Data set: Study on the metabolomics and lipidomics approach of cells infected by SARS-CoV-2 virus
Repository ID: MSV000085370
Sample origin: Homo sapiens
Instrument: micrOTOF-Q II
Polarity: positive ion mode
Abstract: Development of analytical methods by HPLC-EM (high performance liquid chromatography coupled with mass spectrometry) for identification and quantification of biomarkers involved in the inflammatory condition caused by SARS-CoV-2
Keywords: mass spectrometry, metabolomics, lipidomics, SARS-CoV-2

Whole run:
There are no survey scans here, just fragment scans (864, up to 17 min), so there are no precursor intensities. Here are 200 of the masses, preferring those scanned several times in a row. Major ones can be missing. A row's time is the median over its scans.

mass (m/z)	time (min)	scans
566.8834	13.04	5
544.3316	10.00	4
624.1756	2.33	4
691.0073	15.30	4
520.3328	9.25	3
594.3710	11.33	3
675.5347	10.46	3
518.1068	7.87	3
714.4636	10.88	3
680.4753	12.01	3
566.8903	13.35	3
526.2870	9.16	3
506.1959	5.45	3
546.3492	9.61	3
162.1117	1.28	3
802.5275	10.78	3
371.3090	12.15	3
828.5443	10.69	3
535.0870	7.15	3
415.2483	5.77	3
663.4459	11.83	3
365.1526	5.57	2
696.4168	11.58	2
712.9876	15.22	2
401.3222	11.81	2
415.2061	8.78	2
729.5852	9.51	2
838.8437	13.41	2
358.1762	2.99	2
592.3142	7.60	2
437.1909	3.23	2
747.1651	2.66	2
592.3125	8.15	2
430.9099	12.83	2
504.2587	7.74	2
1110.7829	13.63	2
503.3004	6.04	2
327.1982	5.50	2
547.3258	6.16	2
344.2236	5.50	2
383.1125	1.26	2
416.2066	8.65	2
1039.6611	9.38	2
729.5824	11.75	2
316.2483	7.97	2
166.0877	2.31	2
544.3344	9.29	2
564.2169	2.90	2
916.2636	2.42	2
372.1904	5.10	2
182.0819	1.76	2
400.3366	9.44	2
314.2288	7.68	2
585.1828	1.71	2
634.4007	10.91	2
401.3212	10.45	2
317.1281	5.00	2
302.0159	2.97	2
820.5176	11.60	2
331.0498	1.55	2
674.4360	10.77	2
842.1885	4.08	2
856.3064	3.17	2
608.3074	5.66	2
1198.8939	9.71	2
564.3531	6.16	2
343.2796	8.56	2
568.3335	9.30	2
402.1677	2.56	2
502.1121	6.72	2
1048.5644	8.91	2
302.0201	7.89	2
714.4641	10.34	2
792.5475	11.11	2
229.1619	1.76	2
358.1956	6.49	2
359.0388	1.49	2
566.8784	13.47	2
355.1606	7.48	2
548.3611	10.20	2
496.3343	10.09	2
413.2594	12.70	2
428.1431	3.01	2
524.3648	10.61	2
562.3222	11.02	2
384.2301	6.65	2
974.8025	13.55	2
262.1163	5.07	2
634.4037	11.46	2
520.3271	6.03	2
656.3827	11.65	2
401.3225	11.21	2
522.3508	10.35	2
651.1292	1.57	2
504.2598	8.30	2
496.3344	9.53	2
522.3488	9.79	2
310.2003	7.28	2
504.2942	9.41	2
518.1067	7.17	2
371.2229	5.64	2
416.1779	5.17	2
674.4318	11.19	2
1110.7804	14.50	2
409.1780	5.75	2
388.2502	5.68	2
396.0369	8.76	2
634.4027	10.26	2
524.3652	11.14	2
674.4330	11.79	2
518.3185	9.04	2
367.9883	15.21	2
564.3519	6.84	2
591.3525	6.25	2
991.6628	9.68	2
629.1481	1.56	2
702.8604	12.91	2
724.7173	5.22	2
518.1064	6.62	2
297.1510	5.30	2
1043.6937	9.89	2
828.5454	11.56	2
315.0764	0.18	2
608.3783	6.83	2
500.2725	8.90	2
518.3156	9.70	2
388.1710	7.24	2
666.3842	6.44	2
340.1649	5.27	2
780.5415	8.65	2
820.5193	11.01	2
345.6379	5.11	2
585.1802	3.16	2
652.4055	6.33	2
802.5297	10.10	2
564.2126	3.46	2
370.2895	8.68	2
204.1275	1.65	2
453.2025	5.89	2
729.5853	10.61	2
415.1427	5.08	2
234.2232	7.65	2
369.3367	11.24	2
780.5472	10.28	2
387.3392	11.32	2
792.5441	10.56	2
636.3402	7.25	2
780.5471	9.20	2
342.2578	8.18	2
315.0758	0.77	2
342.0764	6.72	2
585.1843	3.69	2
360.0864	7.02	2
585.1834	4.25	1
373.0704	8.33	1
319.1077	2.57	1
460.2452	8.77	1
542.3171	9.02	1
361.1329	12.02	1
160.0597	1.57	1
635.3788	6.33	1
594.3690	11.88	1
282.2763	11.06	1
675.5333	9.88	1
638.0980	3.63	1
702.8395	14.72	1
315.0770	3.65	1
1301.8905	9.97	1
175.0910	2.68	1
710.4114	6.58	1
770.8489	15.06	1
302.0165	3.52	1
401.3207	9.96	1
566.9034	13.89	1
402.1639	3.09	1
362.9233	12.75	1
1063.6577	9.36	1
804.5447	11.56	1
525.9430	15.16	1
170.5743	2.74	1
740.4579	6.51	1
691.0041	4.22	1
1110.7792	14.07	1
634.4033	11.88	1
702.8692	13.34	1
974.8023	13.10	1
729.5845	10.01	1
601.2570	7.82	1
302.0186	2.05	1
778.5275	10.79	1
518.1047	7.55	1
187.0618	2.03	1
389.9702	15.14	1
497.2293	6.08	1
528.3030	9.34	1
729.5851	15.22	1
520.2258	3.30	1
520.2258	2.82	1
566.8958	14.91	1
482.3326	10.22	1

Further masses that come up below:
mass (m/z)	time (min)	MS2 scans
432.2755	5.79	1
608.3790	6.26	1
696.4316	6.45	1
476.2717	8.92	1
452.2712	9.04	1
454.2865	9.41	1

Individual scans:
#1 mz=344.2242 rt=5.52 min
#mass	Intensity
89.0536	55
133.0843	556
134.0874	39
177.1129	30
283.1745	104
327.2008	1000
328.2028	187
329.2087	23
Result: [M+NH4]+ of C14H30O8: heptaethylene glycol, OCCOCCOCCOCCOCCOCCOCCO. (p = 0.95). Likely class: Organooxygen compounds.
Candidates for C14H30O8 [M+NH4]+, with the chance of each:
  heptaethylene glycol, OCCOCCOCCOCCOCCOCCOCCO 0.95
  something else 0.05
Peaks:
  133.0843 C6H13O3+ (piece *CCOCCOCCO)
  283.1745 C12H27O7+ (piece *OCCOCCOCCOCCOCCOCCO)
  327.2008 C14H31O8+ loss of NH3

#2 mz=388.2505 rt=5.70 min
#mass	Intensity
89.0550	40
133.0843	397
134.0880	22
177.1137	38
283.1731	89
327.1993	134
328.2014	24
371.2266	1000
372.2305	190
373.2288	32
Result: [M+NH4]+ of C16H34O9, probably Octaethylene glycol, OCCOCCOCCOCCOCCOCCOCCOCCO. (p = 0.88). Likely class: Organooxygen compounds.
Candidates for C16H34O9 [M+NH4]+, with the chance of each:
  Octaethylene glycol, OCCOCCOCCOCCOCCOCCOCCOCCO 0.88
  something else 0.12
Peaks:
  133.0843 C6H13O3+ (piece *CCOCCOCCO)
  283.1731 C12H27O7+ (piece *OCCOCCOCCOCCOCCOCCO)
  327.1993 C14H31O8+ (piece *OCCOCCOCCOCCOCCOCCOCCO)
  371.2266 C16H35O9+ loss of NH3

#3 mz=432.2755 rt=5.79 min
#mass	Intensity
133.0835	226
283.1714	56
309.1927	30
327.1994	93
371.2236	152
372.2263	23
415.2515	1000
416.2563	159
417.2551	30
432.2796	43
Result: [M+NH4]+ of C18H38O10, probably Nonaethylene glycol, OCCOCCOCCOCCOCCOCCOCCOCCOCCO. (p = 0.84). Likely class: Organooxygen compounds.
Candidates for C18H38O10 [M+NH4]+, with the chance of each:
  Nonaethylene glycol, OCCOCCOCCOCCOCCOCCOCCOCCOCCO 0.84
  something else 0.16
Peaks:
  327.1994 C14H31O8+ (piece *OCCOCCOCCOCCOCCOCCOCCO)
  371.2236 C16H35O9+ (piece *OCCOCCOCCOCCOCCOCCOCCOCCO)
  415.2515 C18H39O10+ loss of NH3
  432.2796 C18H42NO10+ precursor

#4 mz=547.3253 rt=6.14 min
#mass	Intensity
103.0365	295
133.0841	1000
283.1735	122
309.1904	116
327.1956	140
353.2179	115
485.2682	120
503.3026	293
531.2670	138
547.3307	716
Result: [M+H]+ of C24H50O13, probably dodecaethylene glycol, OCCOCCOCCOCCOCCOCCOCCOCCOCCOCCOCCOCCO. (p = 0.83). Likely class: Organooxygen compounds.
Candidates for C24H50O13 [M+H]+, with the chance of each:
  dodecaethylene glycol, OCCOCCOCCOCCOCCOCCOCCOCCOCCOCCOCCOCCO 0.83
  something else 0.17
Peaks:
  133.0841 C6H13O3+ (piece *CCOCCOCCO)
  283.1735 C12H27O7+ (piece *OCCOCCOCCOCCOCCOCCO)
  309.1904 C14H29O7+ (piece *CCOCCOCCOCCOCCOCCOCCO)
  503.3026 C22H47O12+ loss of C2H4O
  547.3307 C24H51O13+ precursor

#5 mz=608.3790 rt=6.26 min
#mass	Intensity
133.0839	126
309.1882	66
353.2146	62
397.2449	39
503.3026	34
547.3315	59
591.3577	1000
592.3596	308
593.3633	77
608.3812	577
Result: [M+NH4]+ of C26H54O14, probably HO-PEG13-OH, OCCOCCOCCOCCOCCOCCOCCOCCOCCOCCOCCOCCOCCO. (p = 0.75).
Candidates for C26H54O14 [M+NH4]+, with the chance of each:
  HO-PEG13-OH, OCCOCCOCCOCCOCCOCCOCCOCCOCCOCCOCCOCCOCCO 0.75
  something else 0.25
Peaks:
  309.1882 C14H29O7+ (piece *CCOCCOCCOCCOCCOCCOCCO)
  547.3315 C24H51O13+ (piece *OCCOCCOCCOCCOCCOCCOCCOCCOCCOCCOCCOCCO)
  591.3577 C26H55O14+ loss of NH3
  608.3812 C26H58NO14+ precursor

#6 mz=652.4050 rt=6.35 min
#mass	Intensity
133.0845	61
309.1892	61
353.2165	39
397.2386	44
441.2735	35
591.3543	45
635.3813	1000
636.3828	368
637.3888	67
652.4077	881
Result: [M+NH4]+ of C28H58O15, probably HO-PEG14-OH, OCCOCCOCCOCCOCCOCCOCCOCCOCCOCCOCCOCCOCCOCCO. (p = 0.79). Likely class: Organooxygen compounds.
Candidates for C28H58O15 [M+NH4]+, with the chance of each:
  HO-PEG14-OH, OCCOCCOCCOCCOCCOCCOCCOCCOCCOCCOCCOCCOCCOCCO 0.79
  something else 0.21
Peaks:
  133.0845 C6H13O3+ (piece *CCOCCOCCO)
  309.1892 C14H29O7+ (piece *CCOCCOCCOCCOCCOCCOCCO)
  591.3543 C26H55O14+ (piece *OCCOCCOCCOCCOCCOCCOCCOCCOCCOCCOCCOCCOCCO)
  635.3813 C28H59O15+ loss of NH3
  652.4077 C28H62NO15+ precursor

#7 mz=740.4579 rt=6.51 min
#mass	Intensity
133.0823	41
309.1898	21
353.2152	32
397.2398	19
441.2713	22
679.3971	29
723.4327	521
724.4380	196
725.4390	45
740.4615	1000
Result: [M+NH4]+ of C32H66O17; best candidate, uncertain: HO-PEG16-OH, OCCOCCOCCOCCOCCOCCOCCOCCOCCOCCOCCOCCOCCOCCOCCOCCO. (p = 0.51).
Candidates for C32H66O17 [M+NH4]+, with the chance of each:
  HO-PEG16-OH, OCCOCCOCCOCCOCCOCCOCCOCCOCCOCCOCCOCCOCCOCCOCCOCCO 0.51
  something else 0.49
Peaks:
  353.2152 C16H33O8+
  723.4327 C32H67O17+ loss of NH3
  740.4615 C32H70NO17+ precursor

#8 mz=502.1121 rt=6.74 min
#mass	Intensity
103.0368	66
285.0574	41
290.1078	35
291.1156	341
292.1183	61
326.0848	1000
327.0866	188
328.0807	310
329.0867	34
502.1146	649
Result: [M+H]+ of C24H21ClFN3O6; best candidate, uncertain: Cc1n2c(c[n+]1C1OC(C(=O)[O-])C(O)C(O)C1O)CN=C(c1ccccc1F)c1cc(Cl)ccc1-2. (p = 0.68). Likely class: Benzodiazepines.
Candidates for C24H21ClFN3O6 [M+H]+, with the chance of each:
  Cc1n2c(c[n+]1C1OC(C(=O)[O-])C(O)C(O)C1O)CN=C(c1ccccc1F)c1cc(Cl)ccc1-2 0.68
  something else 0.32
Peaks:
  285.0574 C16H11ClFN2+
  502.1146 C24H22ClFN3O6+ precursor

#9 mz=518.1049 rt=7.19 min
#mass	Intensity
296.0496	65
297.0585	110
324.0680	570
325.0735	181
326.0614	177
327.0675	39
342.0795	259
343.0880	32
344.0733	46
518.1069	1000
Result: Tentatively 1-hydroxymidazolam beta-glucuronide, O=C(O)C1OC(OCc2ncc3n2-c2ccc(Cl)cc2C(c2ccccc2F)=NC3)C(O)C(O)C1O or a related isomer (C24H21ClFN3O7, [M+H]+). (p = 0.64). Likely class: Benzodiazepines.
Peaks:
  297.0585 C17H11ClFN2+
  324.0680 C18H12ClFN3+
  326.0614 C18H12ClFN2O+•
  342.0795 C18H14ClFN3O+
  344.0733 C17H14NO7+
  518.1069 C24H22ClFN3O7+ precursor

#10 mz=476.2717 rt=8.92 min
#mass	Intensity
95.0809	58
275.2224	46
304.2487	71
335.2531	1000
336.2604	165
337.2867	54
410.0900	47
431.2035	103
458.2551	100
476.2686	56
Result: Level 3: LPE 18:3 | C23H42NO7P | [M+H]+.

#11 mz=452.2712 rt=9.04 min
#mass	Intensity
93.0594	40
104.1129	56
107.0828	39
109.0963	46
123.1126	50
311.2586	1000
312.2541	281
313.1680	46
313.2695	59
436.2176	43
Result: Level 3: LPE 16:1 | C21H42NO7P | [M+H]+.

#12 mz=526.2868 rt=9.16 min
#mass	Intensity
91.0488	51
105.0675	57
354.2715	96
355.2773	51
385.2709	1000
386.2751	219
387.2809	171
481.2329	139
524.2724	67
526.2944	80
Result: Lipid: LPE 22:6 (C27H44NO7P, [M+H]+).
Peaks:
  385.2709 C25H37O3+
  481.2329 C25H38O7P+ loss of C2H7N
  526.2944 C27H45NO7P+ precursor

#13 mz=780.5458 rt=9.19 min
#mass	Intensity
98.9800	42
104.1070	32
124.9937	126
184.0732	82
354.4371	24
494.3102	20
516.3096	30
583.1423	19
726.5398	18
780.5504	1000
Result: PC 36:5, C44H78NO8P, [M+H]+; phosphatidylcholine by its class-specific fragments.
Peaks:
  104.1070 C5H14NO+
  184.0732 C5H15NO4P+
  726.5398 C41H77NO7P+ loss of C3H2O
  780.5504 C44H79NO8P+ precursor

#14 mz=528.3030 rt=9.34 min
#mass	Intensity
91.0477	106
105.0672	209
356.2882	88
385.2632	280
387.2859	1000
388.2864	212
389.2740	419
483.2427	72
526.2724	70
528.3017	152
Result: Lipid: LPE 22:5 (C27H46NO7P, [M+H]+).
Peaks:
  387.2859 C25H39O3+
  528.3017 C27H47NO7P+ precursor

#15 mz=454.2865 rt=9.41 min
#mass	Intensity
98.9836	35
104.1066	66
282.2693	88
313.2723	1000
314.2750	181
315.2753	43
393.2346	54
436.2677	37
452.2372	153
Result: Lipid: LPE 16:0 (C21H44NO7P, [M+H]+).
Peaks:
  313.2723 C19H37O3+

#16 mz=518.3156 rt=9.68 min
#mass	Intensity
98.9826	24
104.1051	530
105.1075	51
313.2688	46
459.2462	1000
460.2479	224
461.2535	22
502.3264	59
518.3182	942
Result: Probably LPC 16:0, C24H50NO7P, as [M+Na]+. This scan alone may not settle the call. (p = 0.71).
Peaks:
  459.2462 C21H41NaO7P+ loss of C3H9N
  518.3182 C24H50NNaO7P+ precursor

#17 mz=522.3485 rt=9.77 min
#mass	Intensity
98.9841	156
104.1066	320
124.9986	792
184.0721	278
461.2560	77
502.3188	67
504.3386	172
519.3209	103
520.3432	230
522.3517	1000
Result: Level 3: LPC 18:1 | C26H52NO7P | [M+H]+.
Peaks:
  98.9841 H4O4P+
  104.1066 C5H14NO+
  124.9986 C2H6O4P+
  184.0721 C5H15NO4P+
  504.3386 C26H51NO6P+ loss of H2O
  522.3517 C26H53NO7P+ precursor

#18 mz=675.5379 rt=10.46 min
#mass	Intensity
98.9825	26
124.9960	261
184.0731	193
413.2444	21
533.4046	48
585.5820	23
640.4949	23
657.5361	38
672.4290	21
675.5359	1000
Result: Level 3: SM 32:1;O2 | C37H75N2O6P | [M+H]+.
Peaks:
  184.0731 C5H15NO4P+
  533.4046 C28H58N2O5P+
  675.5359 C37H76N2O6P+ precursor

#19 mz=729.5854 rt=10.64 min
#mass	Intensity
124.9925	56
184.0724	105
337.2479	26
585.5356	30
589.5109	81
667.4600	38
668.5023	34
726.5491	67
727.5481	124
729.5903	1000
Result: Level 3: SM 36:2;O2 | C41H81N2O6P | [M+H]+.
Peaks:
  184.0724 C5H15NO4P+
  729.5903 C41H82N2O6P+ precursor

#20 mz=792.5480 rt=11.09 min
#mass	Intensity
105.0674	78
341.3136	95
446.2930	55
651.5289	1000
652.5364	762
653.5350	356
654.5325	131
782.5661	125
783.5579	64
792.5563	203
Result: [M+H]+ of PE 40:6, C45H78NO8P (rule-based lipid annotation).

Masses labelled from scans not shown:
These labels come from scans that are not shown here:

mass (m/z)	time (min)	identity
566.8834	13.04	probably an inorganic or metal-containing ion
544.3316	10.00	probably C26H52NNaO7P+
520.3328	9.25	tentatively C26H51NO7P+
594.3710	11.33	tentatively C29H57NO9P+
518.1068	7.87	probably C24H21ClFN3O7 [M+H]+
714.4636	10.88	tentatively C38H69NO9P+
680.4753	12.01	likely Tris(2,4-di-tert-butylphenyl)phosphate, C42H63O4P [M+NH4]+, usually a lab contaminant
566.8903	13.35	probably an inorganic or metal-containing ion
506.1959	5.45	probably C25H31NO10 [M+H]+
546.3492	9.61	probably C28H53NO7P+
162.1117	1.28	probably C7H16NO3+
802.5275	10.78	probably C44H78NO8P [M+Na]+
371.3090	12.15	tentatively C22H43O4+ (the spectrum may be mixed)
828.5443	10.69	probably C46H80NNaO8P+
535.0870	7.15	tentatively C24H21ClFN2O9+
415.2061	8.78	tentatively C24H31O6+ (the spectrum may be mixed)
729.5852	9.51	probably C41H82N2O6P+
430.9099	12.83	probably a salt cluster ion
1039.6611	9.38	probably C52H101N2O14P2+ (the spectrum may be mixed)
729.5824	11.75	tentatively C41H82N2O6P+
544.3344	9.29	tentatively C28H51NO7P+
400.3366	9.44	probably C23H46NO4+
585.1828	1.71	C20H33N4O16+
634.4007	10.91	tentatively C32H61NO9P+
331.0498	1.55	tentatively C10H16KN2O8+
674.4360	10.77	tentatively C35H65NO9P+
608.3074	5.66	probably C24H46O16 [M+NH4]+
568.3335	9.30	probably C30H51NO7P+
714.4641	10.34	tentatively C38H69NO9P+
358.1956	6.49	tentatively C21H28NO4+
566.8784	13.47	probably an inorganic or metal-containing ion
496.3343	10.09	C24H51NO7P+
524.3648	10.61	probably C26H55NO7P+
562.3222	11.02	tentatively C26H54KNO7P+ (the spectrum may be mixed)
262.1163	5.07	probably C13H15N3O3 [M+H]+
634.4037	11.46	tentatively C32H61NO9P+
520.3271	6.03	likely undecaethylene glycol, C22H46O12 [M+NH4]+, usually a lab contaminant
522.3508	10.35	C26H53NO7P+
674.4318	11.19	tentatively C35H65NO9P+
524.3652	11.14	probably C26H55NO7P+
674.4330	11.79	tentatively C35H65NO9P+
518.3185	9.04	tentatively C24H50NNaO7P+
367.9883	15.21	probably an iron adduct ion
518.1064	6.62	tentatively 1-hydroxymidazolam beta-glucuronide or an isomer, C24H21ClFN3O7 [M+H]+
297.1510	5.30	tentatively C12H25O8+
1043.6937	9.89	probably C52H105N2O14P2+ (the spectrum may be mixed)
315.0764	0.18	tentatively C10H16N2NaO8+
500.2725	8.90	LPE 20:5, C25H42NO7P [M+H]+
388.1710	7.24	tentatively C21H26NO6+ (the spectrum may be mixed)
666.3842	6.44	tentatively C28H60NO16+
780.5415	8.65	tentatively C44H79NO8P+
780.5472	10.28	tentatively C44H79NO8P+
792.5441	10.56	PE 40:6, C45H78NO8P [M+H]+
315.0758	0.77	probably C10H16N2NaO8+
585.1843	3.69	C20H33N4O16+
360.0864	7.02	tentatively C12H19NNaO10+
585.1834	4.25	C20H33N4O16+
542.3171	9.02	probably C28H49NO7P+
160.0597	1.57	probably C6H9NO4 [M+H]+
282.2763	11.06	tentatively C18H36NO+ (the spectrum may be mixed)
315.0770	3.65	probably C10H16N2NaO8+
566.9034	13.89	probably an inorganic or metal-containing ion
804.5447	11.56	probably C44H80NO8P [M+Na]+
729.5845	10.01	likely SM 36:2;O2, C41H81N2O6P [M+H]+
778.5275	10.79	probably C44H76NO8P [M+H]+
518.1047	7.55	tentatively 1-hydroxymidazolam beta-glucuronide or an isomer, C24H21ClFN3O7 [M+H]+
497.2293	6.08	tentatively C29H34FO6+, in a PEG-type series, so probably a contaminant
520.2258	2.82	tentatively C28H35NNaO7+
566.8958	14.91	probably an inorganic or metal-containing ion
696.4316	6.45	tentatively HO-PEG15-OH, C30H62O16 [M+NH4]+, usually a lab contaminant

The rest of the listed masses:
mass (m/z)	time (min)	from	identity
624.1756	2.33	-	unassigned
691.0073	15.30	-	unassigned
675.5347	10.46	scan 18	SM 32:1;O2, C37H75N2O6P [M+H]+
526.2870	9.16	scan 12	LPE 22:6, C27H44NO7P [M+H]+
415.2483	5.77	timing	probably [M+H]+ of the molecule that gives 432.2755 (likely Nonaethylene glycol), usually a lab contaminant
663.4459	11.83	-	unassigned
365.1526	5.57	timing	probably [M+K]+ of the molecule that gives 344.2236 (heptaethylene glycol), usually a lab contaminant
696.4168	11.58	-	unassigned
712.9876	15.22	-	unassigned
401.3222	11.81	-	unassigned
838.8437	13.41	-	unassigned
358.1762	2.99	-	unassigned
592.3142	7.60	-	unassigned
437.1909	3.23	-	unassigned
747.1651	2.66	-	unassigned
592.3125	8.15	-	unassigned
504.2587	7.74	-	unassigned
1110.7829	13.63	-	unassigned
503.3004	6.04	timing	probably [M+H]+ of the molecule that gives 520.3271 (likely undecaethylene glycol), usually a lab contaminant
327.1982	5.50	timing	probably [M+H]+ of the molecule that gives 344.2236 (heptaethylene glycol), usually a lab contaminant
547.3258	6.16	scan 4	likely dodecaethylene glycol, C24H50O13 [M+H]+, usually a lab contaminant
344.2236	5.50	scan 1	heptaethylene glycol, C14H30O8 [M+NH4]+, usually a lab contaminant
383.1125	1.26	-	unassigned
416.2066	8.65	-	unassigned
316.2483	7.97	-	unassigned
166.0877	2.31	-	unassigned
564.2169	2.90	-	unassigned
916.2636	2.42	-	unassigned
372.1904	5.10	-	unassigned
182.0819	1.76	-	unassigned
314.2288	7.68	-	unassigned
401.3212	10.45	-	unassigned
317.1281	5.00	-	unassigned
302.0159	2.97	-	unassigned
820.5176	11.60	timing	probably [M+K]+ of the molecule that gives 804.5447 (C44H80NO8P)
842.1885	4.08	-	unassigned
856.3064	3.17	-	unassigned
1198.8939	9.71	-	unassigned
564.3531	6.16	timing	probably [M+NH4]+ of the molecule that gives 547.3258 (likely dodecaethylene glycol), usually a lab contaminant
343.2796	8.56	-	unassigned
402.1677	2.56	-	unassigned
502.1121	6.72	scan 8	tentatively Cc1n2c(c[n+]1C1OC(C(=O)[O-])C(O)C(O)C1O)CN=C(c1ccccc1F)c1cc(Cl)ccc1-2, C24H21ClFN3O6 [M+H]+
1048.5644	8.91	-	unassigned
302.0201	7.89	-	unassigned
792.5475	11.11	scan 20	PE 40:6, C45H78NO8P [M+H]+
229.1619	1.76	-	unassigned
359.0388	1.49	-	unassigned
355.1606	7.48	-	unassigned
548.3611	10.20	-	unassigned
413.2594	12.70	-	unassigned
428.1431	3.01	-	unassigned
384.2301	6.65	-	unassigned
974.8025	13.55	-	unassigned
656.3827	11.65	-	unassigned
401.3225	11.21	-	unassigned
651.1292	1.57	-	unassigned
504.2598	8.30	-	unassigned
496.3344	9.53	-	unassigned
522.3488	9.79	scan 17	LPC 18:1, C26H52NO7P [M+H]+
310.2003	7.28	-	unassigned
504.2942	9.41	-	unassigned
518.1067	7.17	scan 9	tentatively 1-hydroxymidazolam beta-glucuronide or an isomer, C24H21ClFN3O7 [M+H]+
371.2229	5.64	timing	probably [M+H]+ of the molecule that gives 388.2502 (likely Octaethylene glycol), usually a lab contaminant
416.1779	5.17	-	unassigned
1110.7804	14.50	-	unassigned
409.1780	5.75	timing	probably [M+K]+ of the molecule that gives 388.2502 (likely Octaethylene glycol), usually a lab contaminant
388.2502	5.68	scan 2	likely Octaethylene glycol, C16H34O9 [M+NH4]+, usually a lab contaminant
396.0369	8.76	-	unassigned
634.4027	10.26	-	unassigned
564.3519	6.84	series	likely a PEG-type polymer or detergent, one of a series with steps of C2H4O
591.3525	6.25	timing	probably [M+H]+ of the molecule that gives 608.3790 (likely HO-PEG13-OH), usually a lab contaminant
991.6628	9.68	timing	probably [2M+H]+ of the molecule that gives 518.3156 (likely LPC 16:0)
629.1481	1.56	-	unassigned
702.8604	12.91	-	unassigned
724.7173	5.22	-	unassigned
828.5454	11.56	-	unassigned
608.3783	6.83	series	likely a PEG-type polymer or detergent, one of a series with steps of C2H4O
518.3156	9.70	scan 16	likely LPC 16:0, C24H50NO7P [M+Na]+
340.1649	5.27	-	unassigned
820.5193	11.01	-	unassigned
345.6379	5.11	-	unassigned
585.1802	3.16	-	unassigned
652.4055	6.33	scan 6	likely HO-PEG14-OH, C28H58O15 [M+NH4]+, usually a lab contaminant
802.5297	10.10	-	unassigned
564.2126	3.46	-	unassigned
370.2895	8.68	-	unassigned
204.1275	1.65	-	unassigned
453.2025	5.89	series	likely a PEG-type polymer or detergent, one of a series with steps of C2H4O
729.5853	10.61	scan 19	SM 36:2;O2, C41H81N2O6P [M+H]+
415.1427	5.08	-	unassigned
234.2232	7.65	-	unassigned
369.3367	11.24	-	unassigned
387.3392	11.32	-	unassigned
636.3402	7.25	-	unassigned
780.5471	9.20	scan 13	PC 36:5, C44H78NO8P [M+H]+
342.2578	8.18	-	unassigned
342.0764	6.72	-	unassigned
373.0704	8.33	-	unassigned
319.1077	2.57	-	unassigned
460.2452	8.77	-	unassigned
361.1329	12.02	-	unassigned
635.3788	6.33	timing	probably [M+H]+ of the molecule that gives 652.4055 (likely HO-PEG14-OH), usually a lab contaminant
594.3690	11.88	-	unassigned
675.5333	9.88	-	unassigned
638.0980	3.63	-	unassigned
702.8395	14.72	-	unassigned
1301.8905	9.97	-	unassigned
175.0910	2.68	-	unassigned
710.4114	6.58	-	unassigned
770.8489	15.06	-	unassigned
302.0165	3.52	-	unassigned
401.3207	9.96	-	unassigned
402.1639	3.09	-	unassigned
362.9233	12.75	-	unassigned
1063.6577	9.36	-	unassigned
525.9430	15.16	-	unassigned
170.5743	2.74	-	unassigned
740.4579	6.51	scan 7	tentatively HO-PEG16-OH, C32H66O17 [M+NH4]+, usually a lab contaminant
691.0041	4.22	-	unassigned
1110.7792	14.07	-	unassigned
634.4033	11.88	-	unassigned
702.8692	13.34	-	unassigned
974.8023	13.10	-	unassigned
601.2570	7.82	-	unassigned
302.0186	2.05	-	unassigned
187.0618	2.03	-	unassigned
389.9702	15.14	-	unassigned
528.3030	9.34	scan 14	LPE 22:5, C27H46NO7P [M+H]+
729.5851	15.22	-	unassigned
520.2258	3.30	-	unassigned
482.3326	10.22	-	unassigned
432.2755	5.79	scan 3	likely Nonaethylene glycol, C18H38O10 [M+NH4]+, usually a lab contaminant
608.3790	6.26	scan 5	likely HO-PEG13-OH, C26H54O14 [M+NH4]+, usually a lab contaminant
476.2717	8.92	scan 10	LPE 18:3, C23H42NO7P [M+H]+
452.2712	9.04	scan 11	LPE 16:1, C21H42NO7P [M+H]+
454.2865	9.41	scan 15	LPE 16:0, C21H44NO7P [M+H]+

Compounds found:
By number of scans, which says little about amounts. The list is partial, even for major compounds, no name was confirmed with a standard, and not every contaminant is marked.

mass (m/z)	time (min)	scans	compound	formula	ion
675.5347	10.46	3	SM 32:1;O2	C37H75N2O6P	[M+H]+
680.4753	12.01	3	likely Tris(2,4-di-tert-butylphenyl)phosphate, usually a lab contaminant	C42H63O4P	[M+NH4]+
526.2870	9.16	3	LPE 22:6	C27H44NO7P	[M+H]+
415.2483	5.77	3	likely Nonaethylene glycol, usually a lab contaminant	C18H38O10	probably [M+H]+
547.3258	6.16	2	likely dodecaethylene glycol, usually a lab contaminant	C24H50O13	[M+H]+
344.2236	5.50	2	heptaethylene glycol, usually a lab contaminant	C14H30O8	[M+NH4]+
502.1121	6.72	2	tentatively Cc1n2c(c[n+]1C1OC(C(=O)[O-])C(O)C(O)C1O)CN=C(c1ccccc1F)c1cc(Cl)ccc1-2	C24H21ClFN3O6	[M+H]+
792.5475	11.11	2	PE 40:6	C45H78NO8P	[M+H]+
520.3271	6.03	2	likely undecaethylene glycol, usually a lab contaminant	C22H46O12	[M+NH4]+
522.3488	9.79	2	LPC 18:1	C26H52NO7P	[M+H]+
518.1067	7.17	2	tentatively 1-hydroxymidazolam beta-glucuronide or an isomer	C24H21ClFN3O7	[M+H]+
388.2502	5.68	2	likely Octaethylene glycol, usually a lab contaminant	C16H34O9	[M+NH4]+
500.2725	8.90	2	LPE 20:5	C25H42NO7P	[M+H]+
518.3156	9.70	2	likely LPC 16:0	C24H50NO7P	[M+Na]+
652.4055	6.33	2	likely HO-PEG14-OH, usually a lab contaminant	C28H58O15	[M+NH4]+
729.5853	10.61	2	SM 36:2;O2	C41H81N2O6P	[M+H]+
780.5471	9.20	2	PC 36:5	C44H78NO8P	[M+H]+
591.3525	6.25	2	likely HO-PEG13-OH, usually a lab contaminant	C26H54O14	probably [M+H]+
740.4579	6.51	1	tentatively HO-PEG16-OH, usually a lab contaminant	C32H66O17	[M+NH4]+
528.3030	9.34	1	LPE 22:5	C27H46NO7P	[M+H]+
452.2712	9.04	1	LPE 16:1	C21H42NO7P	[M+H]+
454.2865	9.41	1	LPE 16:0	C21H44NO7P	[M+H]+
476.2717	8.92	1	LPE 18:3	C23H42NO7P	[M+H]+
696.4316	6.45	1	tentatively HO-PEG15-OH, usually a lab contaminant	C30H62O16	[M+NH4]+